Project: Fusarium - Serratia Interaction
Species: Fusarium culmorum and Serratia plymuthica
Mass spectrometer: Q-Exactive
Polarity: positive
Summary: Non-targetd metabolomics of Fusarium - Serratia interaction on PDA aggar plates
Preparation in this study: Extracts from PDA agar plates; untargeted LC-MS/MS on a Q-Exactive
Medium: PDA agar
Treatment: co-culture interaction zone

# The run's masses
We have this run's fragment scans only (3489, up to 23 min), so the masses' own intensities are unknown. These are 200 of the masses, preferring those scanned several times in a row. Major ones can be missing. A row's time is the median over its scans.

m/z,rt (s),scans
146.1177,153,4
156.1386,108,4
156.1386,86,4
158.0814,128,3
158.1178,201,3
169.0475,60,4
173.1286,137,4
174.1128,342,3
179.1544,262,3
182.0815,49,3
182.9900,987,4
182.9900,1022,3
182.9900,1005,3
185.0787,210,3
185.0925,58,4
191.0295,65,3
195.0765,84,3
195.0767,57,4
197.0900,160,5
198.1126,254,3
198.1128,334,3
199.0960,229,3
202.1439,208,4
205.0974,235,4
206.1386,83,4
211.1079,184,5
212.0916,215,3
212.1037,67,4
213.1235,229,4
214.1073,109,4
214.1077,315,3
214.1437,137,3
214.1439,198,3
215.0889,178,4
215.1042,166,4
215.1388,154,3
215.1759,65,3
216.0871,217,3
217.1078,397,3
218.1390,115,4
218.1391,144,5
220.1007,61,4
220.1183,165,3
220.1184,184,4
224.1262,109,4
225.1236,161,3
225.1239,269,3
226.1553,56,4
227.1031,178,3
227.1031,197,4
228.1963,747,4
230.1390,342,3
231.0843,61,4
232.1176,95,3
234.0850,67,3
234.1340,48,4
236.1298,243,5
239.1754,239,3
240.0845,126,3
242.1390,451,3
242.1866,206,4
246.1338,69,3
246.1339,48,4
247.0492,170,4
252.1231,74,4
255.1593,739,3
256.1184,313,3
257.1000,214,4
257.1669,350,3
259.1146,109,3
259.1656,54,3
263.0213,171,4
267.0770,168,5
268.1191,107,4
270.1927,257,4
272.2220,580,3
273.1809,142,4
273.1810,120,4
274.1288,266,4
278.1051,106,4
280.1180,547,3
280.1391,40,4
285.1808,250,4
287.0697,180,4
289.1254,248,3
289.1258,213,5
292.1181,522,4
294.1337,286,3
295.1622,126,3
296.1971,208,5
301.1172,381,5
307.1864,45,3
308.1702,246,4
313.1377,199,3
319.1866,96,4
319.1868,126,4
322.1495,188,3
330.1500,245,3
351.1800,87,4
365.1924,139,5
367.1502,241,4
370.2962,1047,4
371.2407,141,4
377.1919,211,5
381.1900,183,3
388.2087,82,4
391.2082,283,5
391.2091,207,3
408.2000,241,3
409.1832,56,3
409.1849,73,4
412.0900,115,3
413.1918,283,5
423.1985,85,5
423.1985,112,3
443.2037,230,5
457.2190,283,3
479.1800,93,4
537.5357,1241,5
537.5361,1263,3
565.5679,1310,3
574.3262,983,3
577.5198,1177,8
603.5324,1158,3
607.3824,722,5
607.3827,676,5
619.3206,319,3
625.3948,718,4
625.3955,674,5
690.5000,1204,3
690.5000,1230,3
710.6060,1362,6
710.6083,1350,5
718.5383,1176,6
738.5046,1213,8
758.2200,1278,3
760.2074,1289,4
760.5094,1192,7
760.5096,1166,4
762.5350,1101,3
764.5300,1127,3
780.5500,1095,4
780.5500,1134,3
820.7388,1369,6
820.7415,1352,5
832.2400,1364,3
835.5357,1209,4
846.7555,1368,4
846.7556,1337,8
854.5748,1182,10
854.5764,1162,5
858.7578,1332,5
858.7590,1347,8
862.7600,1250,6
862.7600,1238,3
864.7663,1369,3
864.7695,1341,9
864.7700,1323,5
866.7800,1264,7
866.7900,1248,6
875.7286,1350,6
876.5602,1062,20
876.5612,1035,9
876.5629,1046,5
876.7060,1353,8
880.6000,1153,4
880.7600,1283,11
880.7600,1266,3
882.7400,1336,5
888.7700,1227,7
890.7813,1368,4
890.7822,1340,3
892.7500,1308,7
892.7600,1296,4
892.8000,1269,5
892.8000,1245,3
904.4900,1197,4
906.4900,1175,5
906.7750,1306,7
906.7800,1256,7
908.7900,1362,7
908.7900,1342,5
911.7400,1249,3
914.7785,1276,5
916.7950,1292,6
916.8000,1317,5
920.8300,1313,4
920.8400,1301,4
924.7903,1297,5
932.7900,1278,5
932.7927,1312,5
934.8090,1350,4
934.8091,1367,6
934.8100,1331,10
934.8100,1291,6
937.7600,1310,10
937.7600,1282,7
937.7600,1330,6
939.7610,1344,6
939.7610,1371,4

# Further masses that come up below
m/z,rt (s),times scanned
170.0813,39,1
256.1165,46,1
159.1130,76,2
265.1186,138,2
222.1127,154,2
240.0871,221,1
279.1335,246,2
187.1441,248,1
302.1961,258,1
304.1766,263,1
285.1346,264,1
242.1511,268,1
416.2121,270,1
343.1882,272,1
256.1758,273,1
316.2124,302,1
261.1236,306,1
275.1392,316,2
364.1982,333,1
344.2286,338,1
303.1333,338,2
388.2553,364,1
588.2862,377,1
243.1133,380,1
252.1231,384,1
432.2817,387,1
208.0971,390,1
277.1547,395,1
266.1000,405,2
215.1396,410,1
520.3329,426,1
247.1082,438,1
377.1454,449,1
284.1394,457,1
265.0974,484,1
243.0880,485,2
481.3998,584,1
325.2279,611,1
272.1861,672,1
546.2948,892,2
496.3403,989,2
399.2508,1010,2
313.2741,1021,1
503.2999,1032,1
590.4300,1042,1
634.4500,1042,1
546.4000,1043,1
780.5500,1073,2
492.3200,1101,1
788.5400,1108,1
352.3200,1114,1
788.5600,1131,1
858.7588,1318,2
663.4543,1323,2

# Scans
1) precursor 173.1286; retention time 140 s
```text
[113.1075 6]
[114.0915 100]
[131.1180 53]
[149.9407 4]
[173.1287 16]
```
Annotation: Likely N-(4-acetamidobutyl)acetamide, CC(=O)NCCCCNC(C)=O (C8H16N2O2, [M+H]+). Class: Carboxylic acids and derivatives.
Fragment ions: 113.1075 C6H13N2+ loss of C2H4O2; 114.0915 C6H12NO+ loss of C2H5NO; 131.1180 C6H15N2O+ loss of C2H2O; 173.1287 C8H17N2O2+ precursor
Ranked candidates for C8H16N2O2 [M+H]+: N-(4-acetamidobutyl)acetamide, CC(=O)NCCCCNC(C)=O (77%); something else (23%)

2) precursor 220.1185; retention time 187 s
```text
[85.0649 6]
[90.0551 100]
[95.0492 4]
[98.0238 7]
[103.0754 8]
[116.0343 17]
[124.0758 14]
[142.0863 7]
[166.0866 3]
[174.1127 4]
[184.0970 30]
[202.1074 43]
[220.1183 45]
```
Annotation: Neutral formula C9H17NO5 ([M+H]+); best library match pantothenic acid, SMILES CC(C)(CO)C(O)C(=O)NCCC(=O)O. Compound class: Organic oxygen compounds > Organooxygen compounds.
Fragment ions: 85.0649 C5H9O+; 90.0551 C3H8NO2+; 95.0492 C6H7O+; 98.0238 C4H4NO2+; 103.0754 C5H11O2+; 116.0343 C4H6NO3+; 124.0758 C7H10NO+; 142.0863 C7H12NO2+ loss of C2H6O3; 166.0866 C9H12NO2+ loss of 3 H2O; 174.1127 C8H16NO3+ loss of CH2O2; 184.0970 C9H14NO3+ loss of 2 H2O; 202.1074 C9H16NO4+ loss of H2O; 220.1183 C9H18NO5+ precursor

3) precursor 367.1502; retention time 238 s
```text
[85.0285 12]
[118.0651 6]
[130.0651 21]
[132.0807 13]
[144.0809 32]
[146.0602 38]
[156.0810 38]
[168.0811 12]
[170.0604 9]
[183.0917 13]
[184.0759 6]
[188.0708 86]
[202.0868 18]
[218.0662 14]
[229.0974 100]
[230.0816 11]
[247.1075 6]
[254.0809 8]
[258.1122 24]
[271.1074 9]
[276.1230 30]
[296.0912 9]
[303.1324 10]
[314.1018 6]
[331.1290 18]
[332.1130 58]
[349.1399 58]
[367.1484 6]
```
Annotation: Level 3: C17H22N2O7 | [M+H]+ | 1-beta-D-Glucopyranosyl-L-tryptophan or isomer | NC(Cc1cn(C2OC(CO)C(O)C(O)C2O)c2ccccc12)C(=O)O. Class: Nucleoside and nucleotide analogues.
Fragment ions: 85.0285 C4H5O2+; 118.0651 C8H8N+; 130.0651 C9H8N+; 132.0807 C9H10N+; 144.0809 C10H10N+; 146.0602 C9H8NO+; 156.0810 C11H10N+; 168.0811 C12H10N+; 170.0604 C11H8NO+; 183.0917 C12H11N2+; 184.0759 C12H10NO+; 188.0708 C11H10NO2+; 202.0868 C12H12NO2+; 218.0662 C8H12NO6+; 229.0974 C13H13N2O2+; 230.0816 C13H12NO3+; 258.1122 C15H16NO3+; 276.1230 C15H18NO4+ loss of C2H5NO3; 303.1324 C16H19N2O4+ loss of CH2O2 + H2O; 314.1018 C17H16NO5+ loss of 2 H2O + NH3; 332.1130 C17H18NO6+ loss of H2O + NH3; 367.1484 C17H23N2O7+ precursor

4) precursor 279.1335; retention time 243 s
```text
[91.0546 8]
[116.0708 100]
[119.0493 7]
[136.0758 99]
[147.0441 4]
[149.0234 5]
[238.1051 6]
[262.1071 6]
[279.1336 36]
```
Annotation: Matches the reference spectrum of tyrosyl-proline. Formula C14H18N2O4, ion [M+H]+, structure NC(Cc1ccc(O)cc1)C(=O)N1CCCC1C(=O)O. Isomers are not excluded. Class: Organic acids and derivatives > Carboxylic acids and derivatives.
Fragment ions: 91.0546 C7H7+ benzyl/tropylium; 116.0708 C5H10NO2+; 119.0493 C8H7O+; 136.0758 C8H10NO+ tyrosine immonium; 147.0441 C9H7O2+; 262.1071 C14H16NO4+ loss of NH3; 279.1336 C14H19N2O4+ precursor

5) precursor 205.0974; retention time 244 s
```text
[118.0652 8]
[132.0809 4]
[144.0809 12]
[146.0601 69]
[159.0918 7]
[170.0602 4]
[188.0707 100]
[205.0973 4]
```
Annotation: [M+H]+ of Tryptophan (C11H12N2O2); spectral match. NC(Cc1c[nH]c2ccccc12)C(=O)O The spectrum does not separate it from O=C(O)CNCc1c[nH]c2ccccc12. Class: Organoheterocyclic compounds / Indoles and derivatives.
Fragment ions: 118.0652 C8H8N+ loss of C3H5NO2; 132.0809 C9H10N+ loss of C2H3NO2; 144.0809 C10H10N+ loss of CH3NO2; 146.0601 C9H8NO+ loss of C2H5NO; 159.0918 C10H11N2+ loss of CH2O2; 170.0602 C11H8NO+ loss of H2O + NH3; 188.0707 C11H10NO2+ loss of NH3; 205.0973 C11H13N2O2+ precursor

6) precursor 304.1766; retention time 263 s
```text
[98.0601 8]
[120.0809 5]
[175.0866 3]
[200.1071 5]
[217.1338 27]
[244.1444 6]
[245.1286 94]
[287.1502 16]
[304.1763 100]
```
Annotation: Likely N=C(N)NCCCC1NC(=O)C(Cc2ccccc2)NC1=O or a close isomer (C15H21N5O2, [M+H]+). Class: Carboxylic acids and derivatives.
Fragment ions: 98.0601 C5H8NO+; 120.0809 C8H10N+; 200.1071 C13H14NO+; 217.1338 C13H17N2O+ loss of C2H5N3O; 244.1444 C14H18N3O+ loss of CH4N2O; 245.1286 C14H17N2O2+ loss of CH5N3; 287.1502 C15H19N4O2+ loss of NH3; 304.1763 C15H22N5O2+ precursor

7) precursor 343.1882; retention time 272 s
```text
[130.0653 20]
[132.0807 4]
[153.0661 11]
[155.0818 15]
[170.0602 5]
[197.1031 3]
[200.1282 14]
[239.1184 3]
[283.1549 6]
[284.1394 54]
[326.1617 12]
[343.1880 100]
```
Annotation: Tentatively NC(N)=NCCCC1NC(=O)C(Cc2c[nH]c3ccccc23)NC1=O or a related isomer (C17H22N6O2, [M+H]+). Class: Indoles and derivatives.
Fragment ions: 130.0653 C9H8N+; 132.0807 C9H10N+; 153.0661 C7H9N2O2+; 155.0818 C7H11N2O2+; 170.0602 C11H8NO+; 197.1031 C8H13N4O2+; 239.1184 C15H15N2O+; 283.1549 C16H19N4O+ loss of CH4N2O; 284.1394 C16H18N3O2+ loss of CH5N3; 326.1617 C17H20N5O2+ loss of NH3; 343.1880 C17H23N6O2+ precursor

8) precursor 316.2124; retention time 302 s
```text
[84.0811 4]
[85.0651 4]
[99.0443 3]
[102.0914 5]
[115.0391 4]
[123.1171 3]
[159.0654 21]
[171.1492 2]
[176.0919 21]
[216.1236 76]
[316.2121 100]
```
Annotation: Tentatively COC(=O)CCC(=O)OCCN1C(C)(C)CC(O)CC1(C)C (C16H29NO5, [M+H]+).
Fragment ions: 84.0811 C5H10N+; 85.0651 C5H9O+; 102.0914 C5H12NO+; 115.0391 C5H7O3+; 159.0654 C7H11O4+; 176.0919 C7H14NO4+; 216.1236 C10H18NO4+; 316.2121 C16H30NO5+ precursor
Ranked candidates for C16H29NO5 [M+H]+: COC(=O)CCC(=O)OCCN1C(C)(C)CC(O)CC1(C)C (66%); C=C(CC(=O)OC)OOCCN1C(C)(C)CC(O)CC1(C)C (6%); COC(=O)CCC(=O)OCCN1C(C)(C)CCC(O)C1(C)C (3%); something else (25%)

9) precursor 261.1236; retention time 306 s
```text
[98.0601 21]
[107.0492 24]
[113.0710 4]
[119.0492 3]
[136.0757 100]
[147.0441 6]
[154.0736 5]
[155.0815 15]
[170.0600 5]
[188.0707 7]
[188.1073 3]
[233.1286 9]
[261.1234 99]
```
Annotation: Level 3: C14H16N2O3 | [M+H]+ | cyclo(tyrosyl-prolyl) or isomer | O=C1C(Cc2ccc(O)cc2)N=C(O)C2CCCN12. Compound class: Organic acids and derivatives / Carboxylic acids and derivatives.
Fragment ions: 98.0601 C5H8NO+; 107.0492 C7H7O+; 113.0710 C5H9N2O+; 119.0492 C8H7O+; 136.0757 C8H10NO+; 147.0441 C9H7O2+; 155.0815 C7H11N2O2+; 188.1073 C12H14NO+ loss of C2H3NO2; 233.1286 C13H17N2O2+ loss of CO; 261.1234 C14H17N2O3+ precursor

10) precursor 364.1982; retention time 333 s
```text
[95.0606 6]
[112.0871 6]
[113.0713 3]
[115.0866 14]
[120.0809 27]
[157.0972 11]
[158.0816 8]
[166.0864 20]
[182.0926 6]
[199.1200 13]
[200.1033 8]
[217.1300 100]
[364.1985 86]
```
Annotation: Tentatively CC(=O)NC(CCCN=C(N)N)C(=O)NC(Cc1ccccc1)C(=O)O or a related isomer (C17H25N5O4, [M+H]+). Class: Polypeptides.
Fragment ions: 95.0606 C5H7N2+; 112.0871 C5H10N3+; 115.0866 C5H11N2O+; 120.0809 C8H10N+; 157.0972 C7H13N2O2+; 158.0816 C7H12NO3+; 166.0864 C9H12NO2+; 182.0926 C8H12N3O2+; 199.1200 C8H15N4O2+; 200.1033 C8H14N3O3+; 217.1300 C8H17N4O3+; 364.1985 C17H26N5O4+ precursor
Ranked candidates for C17H25N5O4 [M+H]+: CC(=O)NC(CCCN=C(N)N)C(=O)NC(Cc1ccccc1)C(=O)O (41%); something else (59%)

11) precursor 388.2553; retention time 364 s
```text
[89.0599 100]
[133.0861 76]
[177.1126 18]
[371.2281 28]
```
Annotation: Best structure, with high confidence: Octaethylene glycol, OCCOCCOCCOCCOCCOCCOCCOCCO (C16H34O9, [M+NH4]+). Class: Organooxygen compounds.
Fragment ions: 89.0599 C4H9O2+; 133.0861 C6H13O3+; 177.1126 C8H17O4+; 371.2281 C16H35O9+ loss of NH3
Ranked candidates for C16H34O9 [M+NH4]+: Octaethylene glycol, OCCOCCOCCOCCOCCOCCOCCOCCO (91%); something else (9%)

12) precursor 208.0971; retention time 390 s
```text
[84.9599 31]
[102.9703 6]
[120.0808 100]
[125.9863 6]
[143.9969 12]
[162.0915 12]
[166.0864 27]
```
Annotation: Level 2: N-acetylphenylalanine | C11H13NO3 | [M+H]+ | c1ccccc1CC(NC(C)=O)C(=O)O. (Organic acids and derivatives / Carboxylic acids and derivatives).
Fragment ions: 120.0808 C8H10N+ phenylalanine immonium; 162.0915 C10H12NO+ loss of CH2O2; 166.0864 C9H12NO2+ loss of C2H2O

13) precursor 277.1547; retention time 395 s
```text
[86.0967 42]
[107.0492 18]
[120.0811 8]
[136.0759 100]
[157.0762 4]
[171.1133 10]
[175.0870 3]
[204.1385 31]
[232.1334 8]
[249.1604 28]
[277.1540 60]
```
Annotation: Formula C15H20N2O3, ion [M+H]+. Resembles Cyclo(Tyr-Leu) (C1(Cc2ccc(O)cc2)NC(=O)C(CC(C)C)NC1=O) but not peak for peak; possibly an isomer. Belongs to Organic acids and derivatives / Carboxylic acids and derivatives.
Fragment ions: 86.0967 C5H12N+; 107.0492 C7H7O+; 136.0759 C8H10NO+; 171.1133 C8H15N2O2+; 232.1334 C14H18NO2+ loss of CH3NO; 249.1604 C14H21N2O2+ loss of CO; 277.1540 C15H21N2O3+ precursor

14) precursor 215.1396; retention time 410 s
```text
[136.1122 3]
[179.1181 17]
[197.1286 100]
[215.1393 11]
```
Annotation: Putatively Dethiobiotin (C10H18N2O3, [M+H]+): CC1NC(=O)NC1CCCCCC(=O)O. Belongs to Lipids and lipid-like molecules / Fatty Acyls.
Fragment ions: 136.1122 C9H14N+ loss of CH5NO3; 179.1181 C10H15N2O+ loss of 2 H2O; 197.1286 C10H17N2O2+ loss of H2O; 215.1393 C10H19N2O3+ precursor

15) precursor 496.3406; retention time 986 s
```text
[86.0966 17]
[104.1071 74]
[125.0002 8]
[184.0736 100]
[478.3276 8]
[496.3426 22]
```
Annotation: Fragments are those of a lysophosphatidylcholine. Mass fits LPC 16:0, C24H50NO7P, as [M+H]+. The spectrum gives chain length, not branching or attachment site.
Fragment ions: 86.0966 C5H12N+; 104.1071 C5H14NO+; 125.0002 C2H6O4P+; 184.0736 C5H15NO4P+; 478.3276 C24H49NO6P+ loss of H2O; 496.3426 C24H51NO7P+ precursor

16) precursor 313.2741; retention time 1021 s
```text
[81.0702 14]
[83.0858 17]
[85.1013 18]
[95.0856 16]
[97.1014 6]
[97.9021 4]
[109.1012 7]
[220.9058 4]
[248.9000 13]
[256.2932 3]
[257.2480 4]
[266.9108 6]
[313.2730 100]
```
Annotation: A weak lead: MG 16:0, C19H38O4, [M+H-H2O]+.
Fragment ions: 81.0702 C6H9+; 83.0858 C6H11+; 85.1013 C6H13+; 95.0856 C7H11+; 97.1014 C7H13+; 109.1012 C8H13+; 257.2480 C16H33O2+ loss of C3H4O; 313.2730 C19H37O3+ precursor

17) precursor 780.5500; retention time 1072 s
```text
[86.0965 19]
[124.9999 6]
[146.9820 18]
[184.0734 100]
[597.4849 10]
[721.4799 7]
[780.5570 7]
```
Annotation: Likely the lipid PC 36:5 (C44H78NO8P, [M+H]+).
Fragment ions: 86.0965 C5H12N+; 124.9999 C2H6O4P+; 184.0734 C5H15NO4P+; 721.4799 C41H70O8P+ loss of C3H9N; 780.5570 C44H79NO8P+ precursor

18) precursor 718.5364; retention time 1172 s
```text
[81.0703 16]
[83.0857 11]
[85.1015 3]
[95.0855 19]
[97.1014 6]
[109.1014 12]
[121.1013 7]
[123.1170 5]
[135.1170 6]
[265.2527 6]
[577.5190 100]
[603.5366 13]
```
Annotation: [M+H]+ of PE 34:1, C39H76NO8P (rule-based lipid annotation).
Fragment ions: 81.0703 C6H9+; 83.0857 C6H11+; 95.0855 C7H11+; 97.1014 C7H13+; 109.1014 C8H13+; 121.1013 C9H13+; 123.1170 C9H15+; 135.1170 C10H15+; 265.2527 C18H33O+; 577.5190 C37H69O4+

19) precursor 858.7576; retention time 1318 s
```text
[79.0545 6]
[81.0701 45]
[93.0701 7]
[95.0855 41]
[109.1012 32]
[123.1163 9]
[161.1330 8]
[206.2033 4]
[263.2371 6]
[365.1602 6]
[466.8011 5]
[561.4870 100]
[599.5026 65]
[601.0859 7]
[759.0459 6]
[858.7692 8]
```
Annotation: Lipid: TG 51:4 (C54H96O6, [M+NH4]+). Only the total of carbons and double bonds is known.
Fragment ions: 79.0545 C6H7+; 81.0701 C6H9+; 93.0701 C7H9+; 95.0855 C7H11+; 109.1012 C8H13+; 123.1163 C9H15+; 161.1330 C12H17+; 263.2371 C18H31O+; 561.4870 C36H65O4+; 599.5026 C39H67O4+

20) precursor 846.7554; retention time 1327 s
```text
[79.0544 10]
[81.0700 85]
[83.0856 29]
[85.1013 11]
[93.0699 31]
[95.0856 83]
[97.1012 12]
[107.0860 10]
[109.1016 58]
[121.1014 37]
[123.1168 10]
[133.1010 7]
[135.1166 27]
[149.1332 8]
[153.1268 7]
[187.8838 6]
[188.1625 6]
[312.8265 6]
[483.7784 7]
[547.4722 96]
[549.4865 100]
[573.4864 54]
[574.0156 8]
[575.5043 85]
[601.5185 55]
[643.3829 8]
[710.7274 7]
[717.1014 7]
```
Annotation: Level 3: TG 50:3 | C53H96O6 | [M+NH4]+. Sum composition; the individual chains are not resolved.
Fragment ions: 79.0544 C6H7+; 81.0700 C6H9+; 83.0856 C6H11+; 85.1013 C6H13+; 93.0699 C7H9+; 95.0856 C7H11+; 97.1012 C7H13+; 107.0860 C8H11+; 109.1016 C8H13+; 121.1014 C9H13+; 123.1168 C9H15+; 133.1010 C10H13+; 135.1166 C10H15+; 149.1332 C11H17+; 153.1268 C10H17O+; 547.4722 C35H63O4+; 549.4865 C35H65O4+; 573.4864 C37H65O4+; 575.5043 C37H67O4+; 601.5185 C39H69O4+

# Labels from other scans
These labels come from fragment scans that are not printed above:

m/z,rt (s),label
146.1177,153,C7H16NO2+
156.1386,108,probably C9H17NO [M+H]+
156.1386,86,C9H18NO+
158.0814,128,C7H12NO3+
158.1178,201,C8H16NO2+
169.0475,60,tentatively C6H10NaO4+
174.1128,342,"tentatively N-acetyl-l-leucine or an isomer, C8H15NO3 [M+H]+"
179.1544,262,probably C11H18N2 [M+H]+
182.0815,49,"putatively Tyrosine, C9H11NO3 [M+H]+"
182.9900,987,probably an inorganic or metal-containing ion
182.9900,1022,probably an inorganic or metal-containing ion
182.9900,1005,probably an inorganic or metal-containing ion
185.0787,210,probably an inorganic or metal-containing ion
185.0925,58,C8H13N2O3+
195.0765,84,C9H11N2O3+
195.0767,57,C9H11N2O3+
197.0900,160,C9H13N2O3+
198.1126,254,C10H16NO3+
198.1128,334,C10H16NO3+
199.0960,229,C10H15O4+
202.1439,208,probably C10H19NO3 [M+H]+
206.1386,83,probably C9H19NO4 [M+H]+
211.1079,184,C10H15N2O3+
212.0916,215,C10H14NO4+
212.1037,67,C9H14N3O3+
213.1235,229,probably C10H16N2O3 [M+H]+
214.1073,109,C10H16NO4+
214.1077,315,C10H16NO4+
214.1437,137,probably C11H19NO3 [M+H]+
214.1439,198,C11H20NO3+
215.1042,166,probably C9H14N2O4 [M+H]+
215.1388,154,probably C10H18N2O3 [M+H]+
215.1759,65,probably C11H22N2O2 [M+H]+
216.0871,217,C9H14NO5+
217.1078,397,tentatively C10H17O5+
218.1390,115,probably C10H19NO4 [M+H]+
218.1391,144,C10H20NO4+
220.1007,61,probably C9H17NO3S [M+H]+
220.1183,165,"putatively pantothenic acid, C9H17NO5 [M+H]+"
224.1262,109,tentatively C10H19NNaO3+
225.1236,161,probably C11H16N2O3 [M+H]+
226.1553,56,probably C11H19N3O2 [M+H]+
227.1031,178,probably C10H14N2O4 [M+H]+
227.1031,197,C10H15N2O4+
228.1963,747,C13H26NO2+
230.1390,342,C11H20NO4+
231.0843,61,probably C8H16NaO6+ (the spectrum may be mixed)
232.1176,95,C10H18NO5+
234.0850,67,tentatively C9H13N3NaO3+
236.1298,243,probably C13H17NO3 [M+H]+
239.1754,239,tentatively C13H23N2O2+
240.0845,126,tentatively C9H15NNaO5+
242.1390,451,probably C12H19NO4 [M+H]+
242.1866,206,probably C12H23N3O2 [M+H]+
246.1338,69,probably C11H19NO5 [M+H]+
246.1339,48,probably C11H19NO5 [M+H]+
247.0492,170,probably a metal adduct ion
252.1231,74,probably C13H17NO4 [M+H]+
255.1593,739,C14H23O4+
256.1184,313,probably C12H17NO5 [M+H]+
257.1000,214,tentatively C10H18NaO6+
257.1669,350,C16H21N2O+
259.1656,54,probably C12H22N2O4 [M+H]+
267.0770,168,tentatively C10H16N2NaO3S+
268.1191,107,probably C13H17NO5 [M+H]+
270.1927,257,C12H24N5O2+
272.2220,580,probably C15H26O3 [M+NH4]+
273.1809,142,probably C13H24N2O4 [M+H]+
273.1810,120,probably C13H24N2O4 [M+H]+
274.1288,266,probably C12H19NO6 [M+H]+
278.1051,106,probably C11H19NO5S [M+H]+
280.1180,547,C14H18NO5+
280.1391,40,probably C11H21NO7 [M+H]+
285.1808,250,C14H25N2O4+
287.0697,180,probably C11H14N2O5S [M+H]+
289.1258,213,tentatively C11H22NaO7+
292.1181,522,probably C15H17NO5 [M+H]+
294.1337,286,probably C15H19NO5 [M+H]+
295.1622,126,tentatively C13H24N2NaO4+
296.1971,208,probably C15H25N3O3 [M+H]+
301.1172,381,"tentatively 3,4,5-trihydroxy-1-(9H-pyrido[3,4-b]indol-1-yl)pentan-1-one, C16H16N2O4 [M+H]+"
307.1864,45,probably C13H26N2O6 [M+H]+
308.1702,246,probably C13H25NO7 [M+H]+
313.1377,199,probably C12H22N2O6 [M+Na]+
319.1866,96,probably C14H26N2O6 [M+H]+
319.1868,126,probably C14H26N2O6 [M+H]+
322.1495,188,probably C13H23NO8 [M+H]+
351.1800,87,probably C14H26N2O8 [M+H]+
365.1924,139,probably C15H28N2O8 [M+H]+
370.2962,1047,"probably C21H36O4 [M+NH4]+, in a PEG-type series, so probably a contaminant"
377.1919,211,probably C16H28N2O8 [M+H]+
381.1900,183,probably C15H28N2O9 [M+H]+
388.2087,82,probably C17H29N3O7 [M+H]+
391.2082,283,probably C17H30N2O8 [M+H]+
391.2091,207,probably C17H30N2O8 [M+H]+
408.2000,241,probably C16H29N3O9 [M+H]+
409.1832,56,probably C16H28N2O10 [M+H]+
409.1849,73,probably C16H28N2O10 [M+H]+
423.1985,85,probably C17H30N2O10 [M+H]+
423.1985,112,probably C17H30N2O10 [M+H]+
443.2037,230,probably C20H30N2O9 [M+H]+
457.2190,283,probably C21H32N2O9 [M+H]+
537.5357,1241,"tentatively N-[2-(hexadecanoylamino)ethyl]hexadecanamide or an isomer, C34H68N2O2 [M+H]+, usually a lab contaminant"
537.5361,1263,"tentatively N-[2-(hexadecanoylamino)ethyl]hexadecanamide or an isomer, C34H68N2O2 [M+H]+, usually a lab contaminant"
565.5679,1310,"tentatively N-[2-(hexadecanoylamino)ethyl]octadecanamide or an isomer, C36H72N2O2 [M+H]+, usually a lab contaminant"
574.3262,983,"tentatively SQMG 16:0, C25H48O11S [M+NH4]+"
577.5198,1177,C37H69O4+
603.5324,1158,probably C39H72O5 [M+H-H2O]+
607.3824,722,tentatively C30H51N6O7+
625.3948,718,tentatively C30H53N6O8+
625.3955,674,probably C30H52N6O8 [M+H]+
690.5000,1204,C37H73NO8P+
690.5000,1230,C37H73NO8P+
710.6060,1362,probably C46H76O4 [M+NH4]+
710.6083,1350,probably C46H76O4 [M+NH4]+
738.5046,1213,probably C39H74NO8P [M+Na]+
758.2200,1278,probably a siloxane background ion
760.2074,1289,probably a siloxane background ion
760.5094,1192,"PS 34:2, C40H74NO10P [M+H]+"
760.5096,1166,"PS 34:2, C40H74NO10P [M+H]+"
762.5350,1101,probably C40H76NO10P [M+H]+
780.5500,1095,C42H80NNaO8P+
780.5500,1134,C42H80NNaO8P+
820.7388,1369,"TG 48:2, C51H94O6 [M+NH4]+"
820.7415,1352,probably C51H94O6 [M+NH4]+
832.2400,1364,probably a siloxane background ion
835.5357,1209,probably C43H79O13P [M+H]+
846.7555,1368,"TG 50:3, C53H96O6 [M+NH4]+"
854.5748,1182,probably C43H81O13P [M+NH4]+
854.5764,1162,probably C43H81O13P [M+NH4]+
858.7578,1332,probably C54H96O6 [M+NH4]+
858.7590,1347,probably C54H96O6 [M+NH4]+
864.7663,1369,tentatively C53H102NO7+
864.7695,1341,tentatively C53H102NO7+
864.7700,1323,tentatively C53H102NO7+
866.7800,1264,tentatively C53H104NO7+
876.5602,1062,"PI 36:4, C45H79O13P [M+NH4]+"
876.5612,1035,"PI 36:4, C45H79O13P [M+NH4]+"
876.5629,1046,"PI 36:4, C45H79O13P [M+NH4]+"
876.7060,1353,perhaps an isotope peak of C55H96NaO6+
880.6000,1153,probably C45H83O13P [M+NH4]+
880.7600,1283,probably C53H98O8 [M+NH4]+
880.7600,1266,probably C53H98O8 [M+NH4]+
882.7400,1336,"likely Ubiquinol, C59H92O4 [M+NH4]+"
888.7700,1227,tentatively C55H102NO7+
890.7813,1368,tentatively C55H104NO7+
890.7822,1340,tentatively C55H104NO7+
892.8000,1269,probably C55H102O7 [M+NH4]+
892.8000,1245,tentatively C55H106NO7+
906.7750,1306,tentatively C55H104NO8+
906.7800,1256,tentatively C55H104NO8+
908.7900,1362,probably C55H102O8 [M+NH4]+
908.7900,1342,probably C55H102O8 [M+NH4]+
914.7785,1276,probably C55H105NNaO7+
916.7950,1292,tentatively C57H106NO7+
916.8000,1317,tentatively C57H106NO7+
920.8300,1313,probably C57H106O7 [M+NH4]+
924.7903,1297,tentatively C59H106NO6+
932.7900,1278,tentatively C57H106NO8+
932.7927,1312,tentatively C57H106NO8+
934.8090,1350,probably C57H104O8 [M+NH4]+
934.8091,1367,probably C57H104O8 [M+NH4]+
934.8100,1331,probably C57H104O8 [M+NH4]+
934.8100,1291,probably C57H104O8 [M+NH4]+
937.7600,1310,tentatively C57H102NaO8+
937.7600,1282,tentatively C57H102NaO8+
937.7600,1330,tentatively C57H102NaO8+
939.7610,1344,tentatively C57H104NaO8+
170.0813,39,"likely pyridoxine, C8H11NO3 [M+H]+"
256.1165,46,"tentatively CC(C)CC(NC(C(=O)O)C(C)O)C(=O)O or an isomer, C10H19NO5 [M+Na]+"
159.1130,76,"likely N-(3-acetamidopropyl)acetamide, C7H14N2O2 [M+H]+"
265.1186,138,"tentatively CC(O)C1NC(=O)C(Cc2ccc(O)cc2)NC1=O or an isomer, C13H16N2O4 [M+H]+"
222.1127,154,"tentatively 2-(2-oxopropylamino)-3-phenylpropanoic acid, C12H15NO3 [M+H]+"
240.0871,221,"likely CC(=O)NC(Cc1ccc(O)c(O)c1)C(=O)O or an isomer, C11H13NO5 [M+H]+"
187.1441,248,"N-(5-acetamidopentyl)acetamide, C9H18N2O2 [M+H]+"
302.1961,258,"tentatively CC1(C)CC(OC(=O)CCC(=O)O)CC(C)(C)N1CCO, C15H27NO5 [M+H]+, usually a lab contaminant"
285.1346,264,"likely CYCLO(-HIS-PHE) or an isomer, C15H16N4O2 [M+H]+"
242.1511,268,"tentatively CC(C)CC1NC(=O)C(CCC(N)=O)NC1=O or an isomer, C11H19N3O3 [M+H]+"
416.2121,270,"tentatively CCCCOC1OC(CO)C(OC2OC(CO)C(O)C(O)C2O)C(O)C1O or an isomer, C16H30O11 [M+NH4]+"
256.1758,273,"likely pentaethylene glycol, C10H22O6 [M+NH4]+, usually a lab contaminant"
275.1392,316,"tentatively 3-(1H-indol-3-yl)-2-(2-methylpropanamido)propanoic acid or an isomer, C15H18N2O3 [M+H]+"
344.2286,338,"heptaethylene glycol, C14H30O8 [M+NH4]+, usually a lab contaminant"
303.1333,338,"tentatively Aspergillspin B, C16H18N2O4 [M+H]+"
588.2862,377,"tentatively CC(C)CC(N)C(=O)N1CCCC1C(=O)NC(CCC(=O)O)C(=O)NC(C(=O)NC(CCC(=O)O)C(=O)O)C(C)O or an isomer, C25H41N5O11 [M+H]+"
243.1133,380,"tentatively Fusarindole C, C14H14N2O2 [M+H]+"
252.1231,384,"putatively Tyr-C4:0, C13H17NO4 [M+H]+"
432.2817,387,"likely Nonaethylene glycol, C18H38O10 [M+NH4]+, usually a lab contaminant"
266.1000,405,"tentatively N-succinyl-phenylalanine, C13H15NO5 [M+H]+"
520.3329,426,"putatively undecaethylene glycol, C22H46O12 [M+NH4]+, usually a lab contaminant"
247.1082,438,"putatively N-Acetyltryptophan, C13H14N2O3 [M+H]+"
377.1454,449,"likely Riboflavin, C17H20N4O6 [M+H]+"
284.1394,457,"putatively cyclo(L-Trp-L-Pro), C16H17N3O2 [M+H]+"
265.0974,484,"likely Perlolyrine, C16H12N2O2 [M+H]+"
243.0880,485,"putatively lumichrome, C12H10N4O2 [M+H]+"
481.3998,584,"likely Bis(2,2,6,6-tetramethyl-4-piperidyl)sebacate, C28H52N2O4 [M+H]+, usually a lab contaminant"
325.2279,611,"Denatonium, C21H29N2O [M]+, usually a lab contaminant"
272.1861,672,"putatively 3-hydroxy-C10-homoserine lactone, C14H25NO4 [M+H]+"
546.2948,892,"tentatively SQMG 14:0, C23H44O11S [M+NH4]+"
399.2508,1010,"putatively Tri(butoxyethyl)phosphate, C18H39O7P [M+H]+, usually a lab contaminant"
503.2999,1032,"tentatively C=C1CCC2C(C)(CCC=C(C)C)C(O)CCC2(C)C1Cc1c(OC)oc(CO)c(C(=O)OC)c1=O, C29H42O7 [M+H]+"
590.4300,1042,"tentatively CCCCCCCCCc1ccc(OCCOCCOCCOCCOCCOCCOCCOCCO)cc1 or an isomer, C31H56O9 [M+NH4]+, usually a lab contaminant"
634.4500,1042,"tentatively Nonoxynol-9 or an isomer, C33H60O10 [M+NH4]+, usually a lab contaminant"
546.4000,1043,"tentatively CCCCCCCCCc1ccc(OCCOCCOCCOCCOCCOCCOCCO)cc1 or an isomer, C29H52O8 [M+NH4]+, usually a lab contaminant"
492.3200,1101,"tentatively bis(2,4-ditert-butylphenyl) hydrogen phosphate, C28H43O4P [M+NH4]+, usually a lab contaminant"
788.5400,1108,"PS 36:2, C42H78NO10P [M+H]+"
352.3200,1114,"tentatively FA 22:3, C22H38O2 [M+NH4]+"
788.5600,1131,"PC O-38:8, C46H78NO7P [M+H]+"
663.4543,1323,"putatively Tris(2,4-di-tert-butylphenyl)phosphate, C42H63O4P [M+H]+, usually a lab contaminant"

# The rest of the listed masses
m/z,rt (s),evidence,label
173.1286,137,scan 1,"likely N-(4-acetamidobutyl)acetamide, C8H16N2O2 [M+H]+"
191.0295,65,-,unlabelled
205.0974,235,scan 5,"putatively Tryptophan or an isomer, C11H12N2O2 [M+H]+"
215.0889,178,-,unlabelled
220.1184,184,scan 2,"putatively pantothenic acid, C9H17NO5 [M+H]+"
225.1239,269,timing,probably [M+H-NH3]+ of the molecule that gives 242.1511 (tentatively CC(C)CC1NC(=O)C(CCC(N)=O)NC1=O or an isomer)
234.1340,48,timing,probably [M+H]+ of the molecule that gives 256.1165 (tentatively CC(C)CC(NC(C(=O)O)C(C)O)C(=O)O or an isomer)
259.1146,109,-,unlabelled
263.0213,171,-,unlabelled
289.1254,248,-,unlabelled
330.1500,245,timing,probably [M+Na]+ of the molecule that gives 308.1702 (C13H25NO7)
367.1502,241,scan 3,"tentatively 1-beta-D-Glucopyranosyl-L-tryptophan or an isomer, C17H22N2O7 [M+H]+"
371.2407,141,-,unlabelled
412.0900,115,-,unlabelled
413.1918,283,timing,probably [M+Na]+ of the molecule that gives 391.2082 (C17H30N2O8)
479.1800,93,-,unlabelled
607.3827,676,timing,probably [M+H-H2O]+ of the molecule that gives 625.3955 (C30H52N6O8)
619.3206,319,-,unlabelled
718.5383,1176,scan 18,"PE 34:1, C39H76NO8P [M+H]+"
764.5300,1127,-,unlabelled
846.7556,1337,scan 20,"TG 50:3, C53H96O6 [M+NH4]+"
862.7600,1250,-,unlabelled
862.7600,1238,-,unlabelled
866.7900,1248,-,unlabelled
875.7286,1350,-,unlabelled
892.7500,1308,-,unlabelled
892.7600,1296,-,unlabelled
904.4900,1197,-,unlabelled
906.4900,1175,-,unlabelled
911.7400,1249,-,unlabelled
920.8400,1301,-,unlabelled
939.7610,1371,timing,probably [M+Na]+ of the molecule that gives 934.8091 (C57H104O8)
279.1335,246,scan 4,"putatively tyrosyl-proline, C14H18N2O4 [M+H]+"
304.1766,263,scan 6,"likely N=C(N)NCCCC1NC(=O)C(Cc2ccccc2)NC1=O or an isomer, C15H21N5O2 [M+H]+"
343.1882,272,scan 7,"tentatively NC(N)=NCCCC1NC(=O)C(Cc2c[nH]c3ccccc23)NC1=O or an isomer, C17H22N6O2 [M+H]+"
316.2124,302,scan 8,"tentatively COC(=O)CCC(=O)OCCN1C(C)(C)CC(O)CC1(C)C, C16H29NO5 [M+H]+, usually a lab contaminant"
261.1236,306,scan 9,"tentatively cyclo(tyrosyl-prolyl) or an isomer, C14H16N2O3 [M+H]+"
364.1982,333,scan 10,"tentatively CC(=O)NC(CCCN=C(N)N)C(=O)NC(Cc1ccccc1)C(=O)O or an isomer, C17H25N5O4 [M+H]+"
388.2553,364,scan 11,"Octaethylene glycol, C16H34O9 [M+NH4]+, usually a lab contaminant"
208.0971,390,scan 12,"putatively N-acetylphenylalanine, C11H13NO3 [M+H]+"
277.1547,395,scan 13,"tentatively Cyclo(Tyr-Leu) or an isomer, C15H20N2O3 [M+H]+"
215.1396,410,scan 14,"putatively Dethiobiotin, C10H18N2O3 [M+H]+"
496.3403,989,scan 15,"LPC 16:0, C24H50NO7P [M+H]+"
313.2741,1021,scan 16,"tentatively MG 16:0, C19H38O4 [M+H-H2O]+"
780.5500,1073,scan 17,"likely PC 36:5, C44H78NO8P [M+H]+"
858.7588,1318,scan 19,"TG 51:4, C54H96O6 [M+NH4]+"

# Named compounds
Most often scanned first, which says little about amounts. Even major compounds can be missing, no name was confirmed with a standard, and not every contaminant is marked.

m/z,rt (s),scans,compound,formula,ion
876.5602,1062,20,PI 36:4,C45H79O13P,[M+NH4]+
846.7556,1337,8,TG 50:3,C53H96O6,[M+NH4]+
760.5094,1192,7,PS 34:2,C40H74NO10P,[M+H]+
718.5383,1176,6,PE 34:1,C39H76NO8P,[M+H]+
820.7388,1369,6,TG 48:2,C51H94O6,[M+NH4]+
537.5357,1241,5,"tentatively N-[2-(hexadecanoylamino)ethyl]hexadecanamide or an isomer, usually a lab contaminant",C34H68N2O2,[M+H]+
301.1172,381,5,"tentatively 3,4,5-trihydroxy-1-(9H-pyrido[3,4-b]indol-1-yl)pentan-1-one",C16H16N2O4,[M+H]+
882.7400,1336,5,likely Ubiquinol,C59H92O4,[M+NH4]+
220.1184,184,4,putatively pantothenic acid,C9H17NO5,[M+H]+
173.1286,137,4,likely N-(4-acetamidobutyl)acetamide,C8H16N2O2,[M+H]+
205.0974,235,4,putatively Tryptophan or an isomer,C11H12N2O2,[M+H]+
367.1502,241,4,tentatively 1-beta-D-Glucopyranosyl-L-tryptophan or an isomer,C17H22N2O7,[M+H]+
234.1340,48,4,tentatively CC(C)CC(NC(C(=O)O)C(C)O)C(=O)O or an isomer,C10H19NO5,probably [M+H]+
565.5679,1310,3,"tentatively N-[2-(hexadecanoylamino)ethyl]octadecanamide or an isomer, usually a lab contaminant",C36H72N2O2,[M+H]+
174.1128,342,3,tentatively N-acetyl-l-leucine or an isomer,C8H15NO3,[M+H]+
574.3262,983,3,tentatively SQMG 16:0,C25H48O11S,[M+NH4]+
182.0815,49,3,putatively Tyrosine,C9H11NO3,[M+H]+
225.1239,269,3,tentatively CC(C)CC1NC(=O)C(CCC(N)=O)NC1=O or an isomer,C11H19N3O3,probably [M+H-NH3]+
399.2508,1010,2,"putatively Tri(butoxyethyl)phosphate, usually a lab contaminant",C18H39O7P,[M+H]+
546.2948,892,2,tentatively SQMG 14:0,C23H44O11S,[M+NH4]+
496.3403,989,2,LPC 16:0,C24H50NO7P,[M+H]+
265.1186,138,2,tentatively CC(O)C1NC(=O)C(Cc2ccc(O)cc2)NC1=O or an isomer,C13H16N2O4,[M+H]+
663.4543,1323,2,"putatively Tris(2,4-di-tert-butylphenyl)phosphate, usually a lab contaminant",C42H63O4P,[M+H]+
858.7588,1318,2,TG 51:4,C54H96O6,[M+NH4]+
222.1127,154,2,tentatively 2-(2-oxopropylamino)-3-phenylpropanoic acid,C12H15NO3,[M+H]+
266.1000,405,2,tentatively N-succinyl-phenylalanine,C13H15NO5,[M+H]+
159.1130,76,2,likely N-(3-acetamidopropyl)acetamide,C7H14N2O2,[M+H]+
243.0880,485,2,putatively lumichrome,C12H10N4O2,[M+H]+
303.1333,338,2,tentatively Aspergillspin B,C16H18N2O4,[M+H]+
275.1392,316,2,tentatively 3-(1H-indol-3-yl)-2-(2-methylpropanamido)propanoic acid or an isomer,C15H18N2O3,[M+H]+
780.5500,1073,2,likely PC 36:5,C44H78NO8P,[M+H]+
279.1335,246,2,putatively tyrosyl-proline,C14H18N2O4,[M+H]+
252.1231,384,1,putatively Tyr-C4:0,C13H17NO4,[M+H]+
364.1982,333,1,tentatively CC(=O)NC(CCCN=C(N)N)C(=O)NC(Cc1ccccc1)C(=O)O or an isomer,C17H25N5O4,[M+H]+
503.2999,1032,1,tentatively C=C1CCC2C(C)(CCC=C(C)C)C(O)CCC2(C)C1Cc1c(OC)oc(CO)c(C(=O)OC)c1=O,C29H42O7,[M+H]+
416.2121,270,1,tentatively CCCCOC1OC(CO)C(OC2OC(CO)C(O)C(O)C2O)C(O)C1O or an isomer,C16H30O11,[M+NH4]+
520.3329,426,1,"putatively undecaethylene glycol, usually a lab contaminant",C22H46O12,[M+NH4]+
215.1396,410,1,putatively Dethiobiotin,C10H18N2O3,[M+H]+
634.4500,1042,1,"tentatively Nonoxynol-9 or an isomer, usually a lab contaminant",C33H60O10,[M+NH4]+
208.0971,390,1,putatively N-acetylphenylalanine,C11H13NO3,[M+H]+
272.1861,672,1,putatively 3-hydroxy-C10-homoserine lactone,C14H25NO4,[M+H]+
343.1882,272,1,tentatively NC(N)=NCCCC1NC(=O)C(Cc2c[nH]c3ccccc23)NC1=O or an isomer,C17H22N6O2,[M+H]+
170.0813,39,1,likely pyridoxine,C8H11NO3,[M+H]+
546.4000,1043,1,"tentatively CCCCCCCCCc1ccc(OCCOCCOCCOCCOCCOCCOCCO)cc1 or an isomer, usually a lab contaminant",C29H52O8,[M+NH4]+
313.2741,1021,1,tentatively MG 16:0,C19H38O4,[M+H-H2O]+
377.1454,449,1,likely Riboflavin,C17H20N4O6,[M+H]+
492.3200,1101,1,"tentatively bis(2,4-ditert-butylphenyl) hydrogen phosphate, usually a lab contaminant",C28H43O4P,[M+NH4]+
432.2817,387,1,"likely Nonaethylene glycol, usually a lab contaminant",C18H38O10,[M+NH4]+
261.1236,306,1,tentatively cyclo(tyrosyl-prolyl) or an isomer,C14H16N2O3,[M+H]+
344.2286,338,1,"heptaethylene glycol, usually a lab contaminant",C14H30O8,[M+NH4]+
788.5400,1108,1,PS 36:2,C42H78NO10P,[M+H]+
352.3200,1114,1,tentatively FA 22:3,C22H38O2,[M+NH4]+
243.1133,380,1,tentatively Fusarindole C,C14H14N2O2,[M+H]+
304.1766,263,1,likely N=C(N)NCCCC1NC(=O)C(Cc2ccccc2)NC1=O or an isomer,C15H21N5O2,[M+H]+
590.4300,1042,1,"tentatively CCCCCCCCCc1ccc(OCCOCCOCCOCCOCCOCCOCCOCCO)cc1 or an isomer, usually a lab contaminant",C31H56O9,[M+NH4]+
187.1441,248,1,N-(5-acetamidopentyl)acetamide,C9H18N2O2,[M+H]+
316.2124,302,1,"tentatively COC(=O)CCC(=O)OCCN1C(C)(C)CC(O)CC1(C)C, usually a lab contaminant",C16H29NO5,[M+H]+
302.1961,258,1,"tentatively CC1(C)CC(OC(=O)CCC(=O)O)CC(C)(C)N1CCO, usually a lab contaminant",C15H27NO5,[M+H]+
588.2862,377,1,tentatively CC(C)CC(N)C(=O)N1CCCC1C(=O)NC(CCC(=O)O)C(=O)NC(C(=O)NC(CCC(=O)O)C(=O)O)C(C)O or an isomer,C25H41N5O11,[M+H]+
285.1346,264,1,likely CYCLO(-HIS-PHE) or an isomer,C15H16N4O2,[M+H]+
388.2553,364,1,"Octaethylene glycol, usually a lab contaminant",C16H34O9,[M+NH4]+
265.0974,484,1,likely Perlolyrine,C16H12N2O2,[M+H]+
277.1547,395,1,tentatively Cyclo(Tyr-Leu) or an isomer,C15H20N2O3,[M+H]+
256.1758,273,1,"likely pentaethylene glycol, usually a lab contaminant",C10H22O6,[M+NH4]+
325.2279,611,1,"Denatonium, usually a lab contaminant",C21H29N2O,[M]+
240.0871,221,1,likely CC(=O)NC(Cc1ccc(O)c(O)c1)C(=O)O or an isomer,C11H13NO5,[M+H]+
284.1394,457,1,putatively cyclo(L-Trp-L-Pro),C16H17N3O2,[M+H]+
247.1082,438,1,putatively N-Acetyltryptophan,C13H14N2O3,[M+H]+
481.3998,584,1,"likely Bis(2,2,6,6-tetramethyl-4-piperidyl)sebacate, usually a lab contaminant",C28H52N2O4,[M+H]+
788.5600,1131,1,PC O-38:8,C46H78NO7P,[M+H]+